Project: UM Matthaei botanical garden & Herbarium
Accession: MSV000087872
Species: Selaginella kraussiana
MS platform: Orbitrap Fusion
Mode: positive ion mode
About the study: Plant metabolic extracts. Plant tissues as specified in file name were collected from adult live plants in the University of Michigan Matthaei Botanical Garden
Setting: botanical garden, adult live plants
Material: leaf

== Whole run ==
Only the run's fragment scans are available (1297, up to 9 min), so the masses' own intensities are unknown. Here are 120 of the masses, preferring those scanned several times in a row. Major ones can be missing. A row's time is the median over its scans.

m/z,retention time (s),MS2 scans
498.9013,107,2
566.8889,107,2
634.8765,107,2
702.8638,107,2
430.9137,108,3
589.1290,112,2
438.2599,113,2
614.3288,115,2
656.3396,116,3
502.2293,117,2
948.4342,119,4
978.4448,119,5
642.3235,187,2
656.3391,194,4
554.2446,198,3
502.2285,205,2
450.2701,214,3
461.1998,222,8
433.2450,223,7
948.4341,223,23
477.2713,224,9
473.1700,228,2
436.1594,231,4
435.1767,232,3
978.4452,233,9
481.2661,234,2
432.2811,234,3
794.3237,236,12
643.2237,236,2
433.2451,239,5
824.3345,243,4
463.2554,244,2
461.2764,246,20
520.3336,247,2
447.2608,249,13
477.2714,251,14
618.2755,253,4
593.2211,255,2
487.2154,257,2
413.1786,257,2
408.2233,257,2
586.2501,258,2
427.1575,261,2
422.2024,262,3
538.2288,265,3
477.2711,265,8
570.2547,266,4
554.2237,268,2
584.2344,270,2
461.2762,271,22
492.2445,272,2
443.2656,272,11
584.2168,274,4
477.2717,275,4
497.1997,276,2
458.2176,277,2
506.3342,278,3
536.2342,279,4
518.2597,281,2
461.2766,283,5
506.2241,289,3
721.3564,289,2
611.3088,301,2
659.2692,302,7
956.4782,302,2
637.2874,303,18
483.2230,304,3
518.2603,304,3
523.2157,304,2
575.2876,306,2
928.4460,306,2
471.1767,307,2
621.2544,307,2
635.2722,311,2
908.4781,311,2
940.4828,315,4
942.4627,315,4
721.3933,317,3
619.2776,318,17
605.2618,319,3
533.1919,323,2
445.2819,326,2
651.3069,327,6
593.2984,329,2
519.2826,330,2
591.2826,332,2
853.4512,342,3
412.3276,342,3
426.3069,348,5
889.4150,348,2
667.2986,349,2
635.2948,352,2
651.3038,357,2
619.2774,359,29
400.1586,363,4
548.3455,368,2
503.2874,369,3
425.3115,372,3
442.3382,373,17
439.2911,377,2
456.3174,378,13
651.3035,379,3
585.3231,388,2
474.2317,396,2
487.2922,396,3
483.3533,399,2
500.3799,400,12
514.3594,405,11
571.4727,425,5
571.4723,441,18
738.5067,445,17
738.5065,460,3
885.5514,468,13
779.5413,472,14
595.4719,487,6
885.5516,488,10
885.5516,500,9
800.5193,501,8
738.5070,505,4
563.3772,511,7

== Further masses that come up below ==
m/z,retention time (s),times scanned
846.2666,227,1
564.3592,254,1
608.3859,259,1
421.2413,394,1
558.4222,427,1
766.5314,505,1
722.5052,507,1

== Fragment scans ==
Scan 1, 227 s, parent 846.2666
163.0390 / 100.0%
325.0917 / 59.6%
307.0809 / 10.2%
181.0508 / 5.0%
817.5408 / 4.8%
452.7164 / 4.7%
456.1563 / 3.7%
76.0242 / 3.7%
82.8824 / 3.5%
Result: Tentatively O=C(C=Cc1ccc(OC2OC(CO)C(O)C(O)C2O)c(O)c1)OCC1OC(OC(=O)C=Cc2ccc(OC3OC(CO)C(O)C(O)C3O)c(O)c2)C(O)C(O)C1O or a related isomer (C36H44O22, [M+NH4]+).
Assigned peaks:
- 163.0390 C9H7O3+
- 307.0809 C15H15O7+
- 325.0917 C15H17O8+

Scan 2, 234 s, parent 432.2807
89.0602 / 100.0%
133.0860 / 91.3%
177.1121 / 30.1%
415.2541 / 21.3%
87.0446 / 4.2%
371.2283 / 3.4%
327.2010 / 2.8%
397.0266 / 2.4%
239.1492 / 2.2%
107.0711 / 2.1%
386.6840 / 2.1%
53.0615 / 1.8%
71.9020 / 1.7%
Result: [M+NH4]+ of C18H38O10, probably Nonaethylene glycol, OCCOCCOCCOCCOCCOCCOCCOCCOCCO.
Assigned peaks:
- 87.0446 C4H7O2+
- 89.0602 C4H9O2+ (piece *CCOCCO)
- 133.0860 C6H13O3+ (piece *CCOCCOCCO)
- 177.1121 C8H17O4+ (piece *CCOCCOCCOCCO)
- 415.2541 C18H39O10+ (loss of NH3)
Structure candidates for C18H38O10 [M+NH4]+, most likely first:
- 88% Nonaethylene glycol, OCCOCCOCCOCCOCCOCCOCCOCCOCCO
- 12% not listed

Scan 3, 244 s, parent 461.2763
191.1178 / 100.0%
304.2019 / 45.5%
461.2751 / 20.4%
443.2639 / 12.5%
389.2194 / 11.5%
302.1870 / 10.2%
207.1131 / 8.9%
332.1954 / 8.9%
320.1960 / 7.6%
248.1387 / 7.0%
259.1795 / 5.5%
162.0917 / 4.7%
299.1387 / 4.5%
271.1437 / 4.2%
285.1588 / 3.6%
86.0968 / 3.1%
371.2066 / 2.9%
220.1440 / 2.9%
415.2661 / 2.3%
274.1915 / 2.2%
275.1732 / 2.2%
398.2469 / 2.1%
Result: Tentatively CCC(C)C1NC(=O)C(N)Cc2cc(ccc2OC)C=CNC(=O)C(C(C)(O)CC)NC1=O or a related isomer (C24H36N4O5, [M+H]+).
Assigned peaks:
- 162.0917 C10H12NO+
- 191.1178 C11H15N2O+
- 207.1131 C11H15N2O2+
- 248.1387 C13H18N3O2+
- 259.1795 C16H23N2O+
- 271.1437 C16H19N2O2+
- 299.1387 C17H19N2O3+
- 302.1870 C17H24N3O2+
- 304.2019 C17H26N3O2+
- 320.1960 C17H26N3O3+
- 389.2194 C20H29N4O4+ (loss of C4H8O)
- 443.2639 C24H35N4O4+ (loss of H2O)
- 461.2751 C24H37N4O5+ precursor
Structure candidates for C24H36N4O5 [M+H]+, most likely first:
- 37% CCC(C)C1NC(=O)C(N)Cc2cc(ccc2OC)C=CNC(=O)C(C(C)(O)CC)NC1=O
- 63% not listed

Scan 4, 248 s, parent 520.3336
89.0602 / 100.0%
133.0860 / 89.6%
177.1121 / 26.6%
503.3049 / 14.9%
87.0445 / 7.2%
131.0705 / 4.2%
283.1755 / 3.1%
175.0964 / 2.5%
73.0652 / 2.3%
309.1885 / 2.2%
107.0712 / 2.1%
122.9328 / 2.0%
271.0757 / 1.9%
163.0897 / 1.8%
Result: undecaethylene glycol, C22H46O12, [M+NH4]+, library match (level 2). SMILES C(COCCOCCO)OCCOCCOCCOCCOCCOCCOCCOCCO.
Assigned peaks:
- 73.0652 C4H9O+
- 87.0445 C4H7O2+
- 89.0602 C4H9O2+ (piece *CCOCCO)
- 131.0705 C6H11O3+
- 133.0860 C6H13O3+ (piece *CCOCCOCCO)
- 175.0964 C8H15O4+
- 177.1121 C8H17O4+ (piece *CCOCCOCCOCCO)
- 503.3049 C22H47O12+ (loss of NH3)

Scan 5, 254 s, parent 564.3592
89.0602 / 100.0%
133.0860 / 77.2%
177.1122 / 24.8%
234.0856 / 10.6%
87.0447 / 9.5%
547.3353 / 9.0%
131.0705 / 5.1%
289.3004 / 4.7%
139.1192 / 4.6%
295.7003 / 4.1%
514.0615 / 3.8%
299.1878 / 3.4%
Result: [M+NH4]+ of C24H50O13. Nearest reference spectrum dodecaethylene glycol, OCCOCCOCCOCCOCCOCCOCCOCCOCCOCCOCCOCCO; the fit is partial, so an isomer is as likely.
Assigned peaks:
- 87.0447 C4H7O2+
- 89.0602 C4H9O2+
- 131.0705 C6H11O3+
- 133.0860 C6H13O3+
- 177.1122 C8H17O4+
- 547.3353 C24H51O13+ (loss of NH3)

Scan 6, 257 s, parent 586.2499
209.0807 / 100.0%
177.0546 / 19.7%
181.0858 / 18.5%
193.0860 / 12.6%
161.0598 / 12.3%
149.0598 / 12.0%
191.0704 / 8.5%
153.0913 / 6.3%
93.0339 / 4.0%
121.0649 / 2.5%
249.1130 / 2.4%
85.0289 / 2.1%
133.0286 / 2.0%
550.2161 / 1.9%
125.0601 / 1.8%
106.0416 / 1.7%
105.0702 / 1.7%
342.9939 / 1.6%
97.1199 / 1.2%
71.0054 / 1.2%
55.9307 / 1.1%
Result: Tentatively Citrusin B, COc1cc(C(O)C(CO)Oc2c(OC)cc(C=CCO)cc2OC)ccc1OC1OC(CO)C(O)C(O)C1O or a related isomer (C27H36O13, [M+NH4]+).
Assigned peaks:
- 93.0339 C6H5O+
- 149.0598 C9H9O2+
- 153.0913 C9H13O2+
- 161.0598 C10H9O2+
- 177.0546 C10H9O3+
- 181.0858 C10H13O3+
- 191.0704 C11H11O3+
- 193.0860 C11H13O3+
- 209.0807 C11H13O4+
Structure candidates for C27H36O13 [M+NH4]+, most likely first:
- 30% Citrusin B, COc1cc(C(O)C(CO)Oc2c(OC)cc(C=CCO)cc2OC)ccc1OC1OC(CO)C(O)C(O)C1O
- 11% Guaiacylglycerol beta-sinapyl ether 7-O-glucoside, COc1cc(C(OC2OC(CO)C(O)C(O)C2O)C(CO)Oc2c(OC)cc(C=CCO)cc2OC)ccc1O
- 3% COc1cc(C(O)C(CO)Oc2c(OC)cc(C=CCOC3OC(CO)C(O)C(O)C3O)cc2OC)ccc1O
- 56% not listed

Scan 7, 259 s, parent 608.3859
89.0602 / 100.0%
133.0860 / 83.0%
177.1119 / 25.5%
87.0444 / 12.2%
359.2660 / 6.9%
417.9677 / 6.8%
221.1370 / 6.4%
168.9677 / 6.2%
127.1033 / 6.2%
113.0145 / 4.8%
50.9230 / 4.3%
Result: [M+NH4]+ of C26H54O14: HO-PEG13-OH, OCCOCCOCCOCCOCCOCCOCCOCCOCCOCCOCCOCCOCCO. Class: Organooxygen compounds.
Assigned peaks:
- 87.0444 C4H7O2+
- 89.0602 C4H9O2+ (piece *CCOCCO)
- 133.0860 C6H13O3+ (piece *CCOCCOCCO)
- 177.1119 C8H17O4+ (piece *CCOCCOCCOCCO)
Structure candidates for C26H54O14 [M+NH4]+, most likely first:
- 95% HO-PEG13-OH, OCCOCCOCCOCCOCCOCCOCCOCCOCCOCCOCCOCCOCCO
- 5% not listed

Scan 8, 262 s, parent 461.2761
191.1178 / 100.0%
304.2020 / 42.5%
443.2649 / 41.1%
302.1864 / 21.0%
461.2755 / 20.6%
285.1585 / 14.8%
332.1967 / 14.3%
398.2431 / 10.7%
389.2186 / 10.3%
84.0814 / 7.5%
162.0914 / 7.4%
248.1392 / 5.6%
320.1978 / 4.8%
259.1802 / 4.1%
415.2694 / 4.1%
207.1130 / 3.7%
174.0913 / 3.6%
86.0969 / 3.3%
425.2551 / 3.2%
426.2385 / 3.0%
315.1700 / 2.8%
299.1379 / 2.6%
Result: Tentatively CCC(C)C1NC(=O)C(N)Cc2cc(ccc2OC)C=CNC(=O)C(C(C)(O)CC)NC1=O or a related isomer (C24H36N4O5, [M+H]+).
Assigned peaks:
- 84.0814 C5H10N+
- 162.0914 C10H12NO+
- 191.1178 C11H15N2O+
- 248.1392 C13H18N3O2+
- 259.1802 C16H23N2O+
- 285.1585 C14H23NO5+•
- 302.1864 C17H24N3O2+
- 304.2020 C17H26N3O2+
- 320.1978 C17H26N3O3+
- 332.1967 C18H26N3O3+
- 389.2186 C20H29N4O4+ (loss of C4H8O)
- 398.2431 C23H32N3O3+ (loss of CH5NO2)
- 415.2694 C23H35N4O3+ (loss of CH2O2)
- 443.2649 C24H35N4O4+ (loss of H2O)
- 461.2755 C24H37N4O5+ precursor
Structure candidates for C24H36N4O5 [M+H]+, most likely first:
- 41% CCC(C)C1NC(=O)C(N)Cc2cc(ccc2OC)C=CNC(=O)C(C(C)(O)CC)NC1=O
- 59% not listed

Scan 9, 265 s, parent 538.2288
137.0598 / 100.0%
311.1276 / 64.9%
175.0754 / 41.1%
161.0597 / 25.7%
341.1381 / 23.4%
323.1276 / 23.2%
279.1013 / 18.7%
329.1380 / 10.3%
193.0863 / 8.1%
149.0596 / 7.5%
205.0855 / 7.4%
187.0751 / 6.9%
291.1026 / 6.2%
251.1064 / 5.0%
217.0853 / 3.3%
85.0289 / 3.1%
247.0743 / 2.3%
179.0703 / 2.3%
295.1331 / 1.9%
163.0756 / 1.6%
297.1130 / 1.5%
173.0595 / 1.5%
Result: Tentative: Dehydrodiconiferyl alcohol 4-O-beta-D-glucopyranoside (C26H32O11, [M+NH4]+), COc1cc(C2Oc3c(OC)cc(C=CCO)cc3C2CO)ccc1OC1OC(CO)C(O)C(O)C1O, or a close isomer.
Assigned peaks:
- 85.0289 C4H5O2+
- 137.0598 C8H9O2+
- 149.0596 C9H9O2+
- 161.0597 C10H9O2+
- 173.0595 C11H9O2+
- 175.0754 C11H11O2+
- 187.0751 C12H11O2+
- 193.0863 C11H13O3+
- 205.0855 C12H13O3+
- 217.0853 C13H13O3+
- 247.0743 C17H11O2+
- 251.1064 C17H15O2+
- 279.1013 C18H15O3+
- 291.1026 C19H15O3+
- 311.1276 C19H19O4+
- 329.1380 C19H21O5+
- 341.1381 C20H21O5+

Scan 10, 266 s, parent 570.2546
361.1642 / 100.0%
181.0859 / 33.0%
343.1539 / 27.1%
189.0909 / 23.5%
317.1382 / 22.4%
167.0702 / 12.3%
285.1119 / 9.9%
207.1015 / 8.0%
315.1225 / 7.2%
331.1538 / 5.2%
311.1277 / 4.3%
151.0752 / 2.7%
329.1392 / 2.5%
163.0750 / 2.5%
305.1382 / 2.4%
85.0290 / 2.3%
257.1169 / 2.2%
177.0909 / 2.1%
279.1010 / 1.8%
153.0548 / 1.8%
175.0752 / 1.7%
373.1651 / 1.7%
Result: Tentatively COc1cc(C2Oc3c(OC)cc(CCCO)cc3C2COC2OC(CO)C(O)C(O)C2O)cc(OC)c1O or a related isomer (C27H36O12, [M+NH4]+). Class: 2-arylbenzofuran flavonoids.
Assigned peaks:
- 167.0702 C9H11O3+
- 181.0859 C10H13O3+
- 189.0909 C12H13O2+
- 207.1015 C12H15O3+
- 285.1119 C17H17O4+
- 311.1277 C19H19O4+
- 315.1225 C18H19O5+
- 317.1382 C18H21O5+
- 331.1538 C19H23O5+
- 343.1539 C20H23O5+
- 361.1642 C20H25O6+

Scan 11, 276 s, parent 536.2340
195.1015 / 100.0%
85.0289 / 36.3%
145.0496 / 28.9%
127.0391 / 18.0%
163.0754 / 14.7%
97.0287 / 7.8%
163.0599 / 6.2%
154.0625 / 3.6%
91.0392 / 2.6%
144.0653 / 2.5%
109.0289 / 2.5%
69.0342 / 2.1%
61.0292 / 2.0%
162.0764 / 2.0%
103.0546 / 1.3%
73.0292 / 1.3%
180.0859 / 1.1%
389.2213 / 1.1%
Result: Tentatively C=CCc1cc(OC)c(OC2OC(COC3OC(CO)C(O)C(O)C3O)C(O)C(O)C2O)c(OC)c1 or a related isomer (C23H34O13, [M+NH4]+).
Assigned peaks:
- 85.0289 C4H5O2+
- 97.0287 C5H5O2+
- 127.0391 C6H7O3+
- 145.0496 C6H9O4+
- 163.0599 C6H11O5+
- 163.0754 C10H11O2+
- 195.1015 C11H15O3+
Structure candidates for C23H34O13 [M+NH4]+, most likely first:
- 23% C=CCc1cc(OC)c(OC2OC(COC3OC(CO)C(O)C(O)C3O)C(O)C(O)C2O)c(OC)c1
- 77% not listed

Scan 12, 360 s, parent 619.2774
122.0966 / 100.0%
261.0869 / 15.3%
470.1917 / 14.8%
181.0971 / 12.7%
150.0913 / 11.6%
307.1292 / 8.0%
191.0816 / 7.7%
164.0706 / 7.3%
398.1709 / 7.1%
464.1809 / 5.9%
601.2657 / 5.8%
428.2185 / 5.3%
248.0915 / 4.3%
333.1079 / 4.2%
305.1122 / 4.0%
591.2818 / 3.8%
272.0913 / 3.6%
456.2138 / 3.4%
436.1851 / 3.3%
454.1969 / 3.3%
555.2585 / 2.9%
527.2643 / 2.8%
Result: C33H39N4O8+; most likely C33H38N4O8 as [M+H]+. No structure assigned.
Assigned peaks:
- 122.0966 C8H12N+
- 150.0913 C9H12NO+
- 164.0706 C9H10NO2+
- 181.0971 C9H13N2O2+
- 191.0816 C10H11N2O2+
- 248.0915 C13H14NO4+
- 261.0869 C13H13N2O4+
- 305.1122 C15H17N2O5+
- 307.1292 C15H19N2O5+
- 333.1079 C16H17N2O6+
- 398.1709 C21H24N3O5+
- 428.2185 C23H30N3O5+
- 464.1809 C25H26N3O6+
- 470.1917 C24H28N3O7+
- 601.2657 C33H37N4O7+ (loss of H2O)

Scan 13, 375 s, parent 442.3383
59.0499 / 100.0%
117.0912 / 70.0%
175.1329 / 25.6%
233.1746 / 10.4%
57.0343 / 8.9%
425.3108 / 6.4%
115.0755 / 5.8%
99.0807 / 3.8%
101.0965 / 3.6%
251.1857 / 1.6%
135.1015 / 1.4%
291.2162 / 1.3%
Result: [M+NH4]+ of C21H44O8, probably PPG (7), CC(O)COC(C)COC(C)COC(C)COC(C)COC(C)COC(C)CO.
Assigned peaks:
- 57.0343 C3H5O+
- 59.0499 C3H7O+
- 115.0755 C6H11O2+
- 117.0912 C6H13O2+
- 175.1329 C9H19O3+
- 233.1746 C12H25O4+
- 425.3108 C21H45O8+ (loss of NH3)
Structure candidates for C21H44O8 [M+NH4]+, most likely first:
- 86% PPG (7), CC(O)COC(C)COC(C)COC(C)COC(C)COC(C)COC(C)CO
- 3% CC(O)COCC(C)OCC(C)OCC(C)OCC(C)OCC(C)OCC(C)O
- 11% not listed

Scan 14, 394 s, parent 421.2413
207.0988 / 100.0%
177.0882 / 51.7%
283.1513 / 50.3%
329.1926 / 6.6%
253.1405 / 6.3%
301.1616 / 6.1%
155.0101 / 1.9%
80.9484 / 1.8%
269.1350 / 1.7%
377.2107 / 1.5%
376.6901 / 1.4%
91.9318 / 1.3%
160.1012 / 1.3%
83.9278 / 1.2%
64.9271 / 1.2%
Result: [M+H]+ of C16H32N6O7, probably COCOCN(COC)c1nc(N(COC)COC)nc(N(COC)COC)n1.
Assigned peaks:
- 177.0882 C7H9N6+
- 253.1405 C9H21N2O6+
- 283.1513 C10H23N2O7+
- 301.1616 C11H21N6O4+
- 329.1926 C13H25N6O4+ (loss of C3H8O3)
Structure candidates for C16H32N6O7 [M+H]+, most likely first:
- 75% COCOCN(COC)c1nc(N(COC)COC)nc(N(COC)COC)n1
- 25% not listed

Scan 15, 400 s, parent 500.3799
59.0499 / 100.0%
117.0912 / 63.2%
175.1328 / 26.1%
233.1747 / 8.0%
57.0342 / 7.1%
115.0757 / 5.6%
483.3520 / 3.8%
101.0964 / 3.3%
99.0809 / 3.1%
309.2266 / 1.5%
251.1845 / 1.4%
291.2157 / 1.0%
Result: [M+NH4]+ of C24H50O9, probably PPG (8), CC(O)COC(C)COC(C)COC(C)COC(C)COC(C)COC(C)COC(C)CO.
Assigned peaks:
- 57.0342 C3H5O+
- 59.0499 C3H7O+
- 115.0757 C6H11O2+
- 117.0912 C6H13O2+
- 175.1328 C9H19O3+
- 233.1747 C12H25O4+
Structure candidates for C24H50O9 [M+NH4]+, most likely first:
- 72% PPG (8), CC(O)COC(C)COC(C)COC(C)COC(C)COC(C)COC(C)COC(C)CO
- 6% CC(O)COC(C)COC(C)COC(C)COCC(C)OCC(C)OCC(C)OCC(C)O
- 22% not listed

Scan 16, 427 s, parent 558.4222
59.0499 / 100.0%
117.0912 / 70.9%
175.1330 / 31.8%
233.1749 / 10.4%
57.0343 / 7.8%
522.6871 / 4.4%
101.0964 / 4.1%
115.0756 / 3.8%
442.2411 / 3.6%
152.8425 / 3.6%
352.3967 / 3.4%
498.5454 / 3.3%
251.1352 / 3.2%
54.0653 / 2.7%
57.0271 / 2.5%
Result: [M+NH4]+ of C27H56O10: PPG (9), CC(O)COC(C)COC(C)COC(C)COC(C)COC(C)COC(C)COC(C)COC(C)CO.
Assigned peaks:
- 57.0343 C3H5O+
- 59.0499 C3H7O+
- 101.0964 C6H13O+
- 117.0912 C6H13O2+
- 175.1330 C9H19O3+
- 233.1749 C12H25O4+
Structure candidates for C27H56O10 [M+NH4]+, most likely first:
- 96% PPG (9), CC(O)COC(C)COC(C)COC(C)COC(C)COC(C)COC(C)COC(C)COC(C)CO
- 4% not listed

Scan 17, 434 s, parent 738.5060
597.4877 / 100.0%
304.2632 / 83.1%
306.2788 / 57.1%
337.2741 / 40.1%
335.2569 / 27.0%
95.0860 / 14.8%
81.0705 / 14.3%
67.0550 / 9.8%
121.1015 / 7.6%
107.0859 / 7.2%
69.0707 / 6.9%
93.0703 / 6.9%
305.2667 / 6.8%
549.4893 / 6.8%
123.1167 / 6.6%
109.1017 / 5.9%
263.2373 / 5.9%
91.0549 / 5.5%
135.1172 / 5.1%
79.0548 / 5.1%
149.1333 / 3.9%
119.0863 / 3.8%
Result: PE 36:5, C41H72NO8P, [M+H]+; phosphatidylethanolamine by its class-specific fragments. Only the total of carbons and double bonds is known.
Assigned peaks:
- 67.0550 C5H7+
- 69.0707 C5H9+
- 79.0548 C6H7+
- 81.0705 C6H9+
- 91.0549 C7H7+
- 93.0703 C7H9+
- 95.0860 C7H11+
- 107.0859 C8H11+
- 109.1017 C8H13+
- 121.1015 C9H13+
- 123.1167 C9H15+
- 135.1172 C10H15+
- 263.2373 C18H31O+
- 304.2632 C20H34NO+
- 306.2788 C20H36NO+
- 335.2569 C21H35O3+
- 337.2741 C21H37O3+
- 549.4893 C35H65O4+
- 597.4877 C39H65O4+

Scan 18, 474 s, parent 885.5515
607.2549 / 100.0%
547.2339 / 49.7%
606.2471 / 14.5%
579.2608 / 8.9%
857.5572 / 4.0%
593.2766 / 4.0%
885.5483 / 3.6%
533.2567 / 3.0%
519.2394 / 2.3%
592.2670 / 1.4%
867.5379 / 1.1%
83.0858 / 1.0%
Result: Tentatively Pheophytin-b, C=Cc1c(C)c2cc3nc(c4c5[nH]c(cc6nc(cc1[nH]2)C(C=O)=C6CC)c(C)c5C(=O)C4C(=O)OC)C(CCC(=O)OCC=C(C)CCCC(C)CCCC(C)CCCC(C)C)C3C or a related isomer (C55H72N4O6, [M+H]+).
Assigned peaks:
- 547.2339 C33H31N4O4+
- 579.2608 C34H35N4O5+
- 606.2471 C35H34N4O6+•
- 607.2549 C35H35N4O6+
- 857.5572 C54H73N4O5+ (loss of CO)
- 885.5483 C55H73N4O6+ precursor

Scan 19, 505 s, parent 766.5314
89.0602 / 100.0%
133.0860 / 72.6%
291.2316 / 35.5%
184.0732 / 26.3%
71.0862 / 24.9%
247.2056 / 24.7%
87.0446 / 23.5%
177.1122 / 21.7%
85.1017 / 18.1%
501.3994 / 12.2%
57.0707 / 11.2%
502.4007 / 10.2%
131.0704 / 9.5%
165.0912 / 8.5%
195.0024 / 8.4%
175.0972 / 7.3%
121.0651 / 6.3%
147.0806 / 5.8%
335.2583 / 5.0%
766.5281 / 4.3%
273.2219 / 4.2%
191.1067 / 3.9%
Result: Tentatively CCCCCCCCCc1ccc(OCCOCCOCCOCCOCCOCCOCCOCCOCCOCCOCCOCCO)cc1 or a related isomer (C39H72O13, [M+NH4]+).
Assigned peaks:
- 57.0707 C4H9+
- 71.0862 C5H11+
- 85.1017 C6H13+
- 87.0446 C4H7O2+
- 89.0602 C4H9O2+
- 121.0651 C8H9O+
- 131.0704 C6H11O3+
- 133.0860 C6H13O3+
- 147.0806 C10H11O+
- 165.0912 C10H13O2+
- 175.0972 C8H15O4+
- 177.1122 C8H17O4+
- 247.2056 C17H27O+
- 273.2219 C19H29O+
- 291.2316 C19H31O2+
- 335.2583 C21H35O3+
- 766.5281 C39H76NO13+ precursor
Structure candidates for C39H72O13 [M+NH4]+, most likely first:
- 33% CCCCCCCCCc1ccc(OCCOCCOCCOCCOCCOCCOCCOCCOCCOCCOCCOCCO)cc1
- 4% CCCCCCC(C)(C)c1ccc(OCCOCCOCCOCCOCCOCCOCCOCCOCCOCCOCCOCCO)cc1
- 63% not listed

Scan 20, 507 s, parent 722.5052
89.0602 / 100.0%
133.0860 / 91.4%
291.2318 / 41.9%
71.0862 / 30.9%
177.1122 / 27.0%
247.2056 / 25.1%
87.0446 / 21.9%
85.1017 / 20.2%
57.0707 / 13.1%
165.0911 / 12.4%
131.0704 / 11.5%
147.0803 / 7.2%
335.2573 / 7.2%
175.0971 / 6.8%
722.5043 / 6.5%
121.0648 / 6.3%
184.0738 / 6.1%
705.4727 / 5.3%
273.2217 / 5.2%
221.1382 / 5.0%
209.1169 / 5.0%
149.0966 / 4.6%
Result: Tentatively CCCCCCCCCc1ccc(OCCOCCOCCOCCOCCOCCOCCOCCOCCOCCOCCO)cc1 or a related isomer (C37H68O12, [M+NH4]+).
Assigned peaks:
- 57.0707 C4H9+
- 71.0862 C5H11+
- 85.1017 C6H13+
- 87.0446 C4H7O2+
- 89.0602 C4H9O2+
- 121.0648 C8H9O+
- 131.0704 C6H11O3+
- 133.0860 C6H13O3+
- 147.0803 C10H11O+
- 149.0966 C10H13O+
- 165.0911 C10H13O2+
- 175.0971 C8H15O4+
- 177.1122 C8H17O4+
- 209.1169 C12H17O3+
- 221.1382 C10H21O5+
- 247.2056 C17H27O+
- 273.2217 C19H29O+
- 291.2318 C19H31O2+
- 335.2573 C21H35O3+
- 722.5043 C37H72NO12+ precursor
Structure candidates for C37H68O12 [M+NH4]+, most likely first:
- 37% CCCCCCCCCc1ccc(OCCOCCOCCOCCOCCOCCOCCOCCOCCOCCOCCO)cc1
- 11% CCCCCCC(C)(C)c1ccc(OCCOCCOCCOCCOCCOCCOCCOCCOCCOCCOCCO)cc1
- 6% CCC(C)CCC(CC)c1ccc(OCCOCCOCCOCCOCCOCCOCCOCCOCCOCCOCCO)cc1
- 46% not listed

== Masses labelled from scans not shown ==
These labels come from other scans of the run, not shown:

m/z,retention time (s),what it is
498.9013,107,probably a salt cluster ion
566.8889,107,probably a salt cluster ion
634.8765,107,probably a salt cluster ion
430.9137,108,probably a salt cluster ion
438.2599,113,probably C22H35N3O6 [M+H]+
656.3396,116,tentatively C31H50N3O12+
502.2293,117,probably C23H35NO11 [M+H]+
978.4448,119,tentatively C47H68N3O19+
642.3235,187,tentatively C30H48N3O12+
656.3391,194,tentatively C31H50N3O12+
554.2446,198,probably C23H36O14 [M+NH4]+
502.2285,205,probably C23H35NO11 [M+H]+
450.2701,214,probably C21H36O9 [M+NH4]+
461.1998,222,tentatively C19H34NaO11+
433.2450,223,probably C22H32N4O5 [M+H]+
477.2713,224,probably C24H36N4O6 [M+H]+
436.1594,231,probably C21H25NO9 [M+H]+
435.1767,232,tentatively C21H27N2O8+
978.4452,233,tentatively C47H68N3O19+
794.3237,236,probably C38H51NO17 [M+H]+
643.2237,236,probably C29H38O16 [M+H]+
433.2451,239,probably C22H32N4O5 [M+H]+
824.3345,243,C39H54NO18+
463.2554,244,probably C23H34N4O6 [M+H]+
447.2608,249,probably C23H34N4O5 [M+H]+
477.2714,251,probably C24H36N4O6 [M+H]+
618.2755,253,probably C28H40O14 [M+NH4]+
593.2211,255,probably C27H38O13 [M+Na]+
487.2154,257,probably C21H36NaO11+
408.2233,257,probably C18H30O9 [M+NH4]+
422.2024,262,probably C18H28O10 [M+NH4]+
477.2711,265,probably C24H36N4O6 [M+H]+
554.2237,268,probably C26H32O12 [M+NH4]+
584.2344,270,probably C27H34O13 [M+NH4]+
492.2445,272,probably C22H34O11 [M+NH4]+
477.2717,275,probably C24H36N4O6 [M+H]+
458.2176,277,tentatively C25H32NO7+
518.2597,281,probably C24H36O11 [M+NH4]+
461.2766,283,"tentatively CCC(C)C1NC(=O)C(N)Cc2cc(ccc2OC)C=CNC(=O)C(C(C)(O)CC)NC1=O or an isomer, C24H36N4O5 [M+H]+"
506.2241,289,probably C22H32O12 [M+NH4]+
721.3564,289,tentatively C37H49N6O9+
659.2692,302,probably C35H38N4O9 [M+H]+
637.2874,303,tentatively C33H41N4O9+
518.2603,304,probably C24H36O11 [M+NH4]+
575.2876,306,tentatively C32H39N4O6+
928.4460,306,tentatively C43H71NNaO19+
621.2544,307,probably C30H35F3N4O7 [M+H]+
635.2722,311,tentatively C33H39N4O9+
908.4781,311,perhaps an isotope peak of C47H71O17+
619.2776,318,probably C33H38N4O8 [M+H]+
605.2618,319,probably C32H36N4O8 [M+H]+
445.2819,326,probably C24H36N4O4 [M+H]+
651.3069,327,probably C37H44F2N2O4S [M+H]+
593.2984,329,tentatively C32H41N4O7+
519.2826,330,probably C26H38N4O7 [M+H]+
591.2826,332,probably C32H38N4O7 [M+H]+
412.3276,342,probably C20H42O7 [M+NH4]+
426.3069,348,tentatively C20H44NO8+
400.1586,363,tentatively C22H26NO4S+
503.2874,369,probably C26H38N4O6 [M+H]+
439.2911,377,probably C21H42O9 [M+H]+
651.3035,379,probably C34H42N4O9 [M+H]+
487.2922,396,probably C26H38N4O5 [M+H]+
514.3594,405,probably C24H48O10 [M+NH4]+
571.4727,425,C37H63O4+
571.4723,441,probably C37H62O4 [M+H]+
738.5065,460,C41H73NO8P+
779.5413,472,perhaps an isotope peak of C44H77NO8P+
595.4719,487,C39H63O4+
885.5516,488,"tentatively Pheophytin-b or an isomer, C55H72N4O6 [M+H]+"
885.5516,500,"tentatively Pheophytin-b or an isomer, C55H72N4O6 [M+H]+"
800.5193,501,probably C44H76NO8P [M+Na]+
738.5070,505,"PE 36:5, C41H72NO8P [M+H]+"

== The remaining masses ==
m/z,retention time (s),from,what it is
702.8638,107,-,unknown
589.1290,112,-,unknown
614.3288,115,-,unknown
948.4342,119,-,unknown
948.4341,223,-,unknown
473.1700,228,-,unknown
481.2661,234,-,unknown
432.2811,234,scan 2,"likely Nonaethylene glycol, C18H38O10 [M+NH4]+, usually a lab contaminant"
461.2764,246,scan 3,"tentatively CCC(C)C1NC(=O)C(N)Cc2cc(ccc2OC)C=CNC(=O)C(C(C)(O)CC)NC1=O or an isomer, C24H36N4O5 [M+H]+"
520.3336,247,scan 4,"putatively undecaethylene glycol, C22H46O12 [M+NH4]+, usually a lab contaminant"
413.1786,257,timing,probably [M+Na]+ of the molecule that gives 408.2233 (C18H30O9)
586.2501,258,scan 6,"tentatively Citrusin B or an isomer, C27H36O13 [M+NH4]+"
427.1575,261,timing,probably [M+Na]+ of the molecule that gives 422.2024 (C18H28O10)
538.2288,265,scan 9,"tentatively Dehydrodiconiferyl alcohol 4-O-beta-D-glucopyranoside or an isomer, C26H32O11 [M+NH4]+"
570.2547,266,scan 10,"tentatively COc1cc(C2Oc3c(OC)cc(CCCO)cc3C2COC2OC(CO)C(O)C(O)C2O)cc(OC)c1O or an isomer, C27H36O12 [M+NH4]+"
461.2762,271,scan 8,"tentatively CCC(C)C1NC(=O)C(N)Cc2cc(ccc2OC)C=CNC(=O)C(C(C)(O)CC)NC1=O or an isomer, C24H36N4O5 [M+H]+"
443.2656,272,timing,probably [M+H-H2O]+ of the molecule that gives 461.2762 (C24H36N4O5)
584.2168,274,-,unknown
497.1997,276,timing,probably [M+Na]+ of the molecule that gives 492.2445 (C22H34O11)
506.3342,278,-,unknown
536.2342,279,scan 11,"tentatively C=CCc1cc(OC)c(OC2OC(COC3OC(CO)C(O)C(O)C3O)C(O)C(O)C2O)c(OC)c1 or an isomer, C23H34O13 [M+NH4]+"
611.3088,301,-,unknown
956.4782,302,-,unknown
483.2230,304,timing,probably [M+H-H2O]+ of the molecule that gives 518.2603 (C24H36O11)
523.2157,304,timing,probably [M+Na]+ of the molecule that gives 518.2603 (C24H36O11)
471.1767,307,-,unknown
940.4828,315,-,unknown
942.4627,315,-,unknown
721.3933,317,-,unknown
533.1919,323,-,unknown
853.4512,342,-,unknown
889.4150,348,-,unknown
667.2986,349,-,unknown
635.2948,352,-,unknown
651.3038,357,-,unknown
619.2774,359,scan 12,probably C33H38N4O8 [M+H]+
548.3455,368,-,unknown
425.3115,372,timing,"probably [M+H]+ of the molecule that gives 442.3382 (likely PPG (7)), usually a lab contaminant"
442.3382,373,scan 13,"likely PPG (7), C21H44O8 [M+NH4]+, usually a lab contaminant"
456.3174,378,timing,probably [M+NH4]+ of the molecule that gives 439.2911 (C21H42O9)
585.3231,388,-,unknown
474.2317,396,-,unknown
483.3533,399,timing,"probably [M+H]+ of the molecule that gives 500.3799 (likely PPG (8)), usually a lab contaminant"
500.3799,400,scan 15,"likely PPG (8), C24H50O9 [M+NH4]+, usually a lab contaminant"
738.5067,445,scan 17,"PE 36:5, C41H72NO8P [M+H]+"
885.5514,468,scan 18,"tentatively Pheophytin-b or an isomer, C55H72N4O6 [M+H]+"
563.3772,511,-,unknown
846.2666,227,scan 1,"tentatively O=C(C=Cc1ccc(OC2OC(CO)C(O)C(O)C2O)c(O)c1)OCC1OC(OC(=O)C=Cc2ccc(OC3OC(CO)C(O)C(O)C3O)c(O)c2)C(O)C(O)C1O or an isomer, C36H44O22 [M+NH4]+"
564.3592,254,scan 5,"tentatively dodecaethylene glycol or an isomer, C24H50O13 [M+NH4]+, usually a lab contaminant"
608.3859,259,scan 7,"HO-PEG13-OH, C26H54O14 [M+NH4]+, usually a lab contaminant"
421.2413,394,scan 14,"likely COCOCN(COC)c1nc(N(COC)COC)nc(N(COC)COC)n1, C16H32N6O7 [M+H]+, usually a lab contaminant"
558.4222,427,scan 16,"PPG (9), C27H56O10 [M+NH4]+, usually a lab contaminant"
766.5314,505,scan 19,"tentatively CCCCCCCCCc1ccc(OCCOCCOCCOCCOCCOCCOCCOCCOCCOCCOCCOCCO)cc1 or an isomer, C39H72O13 [M+NH4]+, usually a lab contaminant"
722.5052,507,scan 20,"tentatively CCCCCCCCCc1ccc(OCCOCCOCCOCCOCCOCCOCCOCCOCCOCCOCCO)cc1 or an isomer, C37H68O12 [M+NH4]+, usually a lab contaminant"

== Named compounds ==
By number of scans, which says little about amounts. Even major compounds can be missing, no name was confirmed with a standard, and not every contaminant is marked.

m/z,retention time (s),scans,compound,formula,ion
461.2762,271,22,tentatively CCC(C)C1NC(=O)C(N)Cc2cc(ccc2OC)C=CNC(=O)C(C(C)(O)CC)NC1=O or an isomer,C24H36N4O5,[M+H]+
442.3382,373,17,"likely PPG (7), usually a lab contaminant",C21H44O8,[M+NH4]+
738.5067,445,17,PE 36:5,C41H72NO8P,[M+H]+
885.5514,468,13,tentatively Pheophytin-b or an isomer,C55H72N4O6,[M+H]+
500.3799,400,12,"likely PPG (8), usually a lab contaminant",C24H50O9,[M+NH4]+
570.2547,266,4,tentatively COc1cc(C2Oc3c(OC)cc(CCCO)cc3C2COC2OC(CO)C(O)C(O)C2O)cc(OC)c1O or an isomer,C27H36O12,[M+NH4]+
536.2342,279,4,tentatively C=CCc1cc(OC)c(OC2OC(COC3OC(CO)C(O)C(O)C3O)C(O)C(O)C2O)c(OC)c1 or an isomer,C23H34O13,[M+NH4]+
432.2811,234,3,"likely Nonaethylene glycol, usually a lab contaminant",C18H38O10,[M+NH4]+
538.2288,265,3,tentatively Dehydrodiconiferyl alcohol 4-O-beta-D-glucopyranoside or an isomer,C26H32O11,[M+NH4]+
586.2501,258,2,tentatively Citrusin B or an isomer,C27H36O13,[M+NH4]+
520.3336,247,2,"putatively undecaethylene glycol, usually a lab contaminant",C22H46O12,[M+NH4]+
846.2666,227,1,tentatively O=C(C=Cc1ccc(OC2OC(CO)C(O)C(O)C2O)c(O)c1)OCC1OC(OC(=O)C=Cc2ccc(OC3OC(CO)C(O)C(O)C3O)c(O)c2)C(O)C(O)C1O or an isomer,C36H44O22,[M+NH4]+
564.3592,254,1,"tentatively dodecaethylene glycol or an isomer, usually a lab contaminant",C24H50O13,[M+NH4]+
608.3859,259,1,"HO-PEG13-OH, usually a lab contaminant",C26H54O14,[M+NH4]+
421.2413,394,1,"likely COCOCN(COC)c1nc(N(COC)COC)nc(N(COC)COC)n1, usually a lab contaminant",C16H32N6O7,[M+H]+
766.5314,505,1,"tentatively CCCCCCCCCc1ccc(OCCOCCOCCOCCOCCOCCOCCOCCOCCOCCOCCOCCO)cc1 or an isomer, usually a lab contaminant",C39H72O13,[M+NH4]+
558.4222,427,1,"PPG (9), usually a lab contaminant",C27H56O10,[M+NH4]+
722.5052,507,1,"tentatively CCCCCCCCCc1ccc(OCCOCCOCCOCCOCCOCCOCCOCCOCCOCCOCCO)cc1 or an isomer, usually a lab contaminant",C37H68O12,[M+NH4]+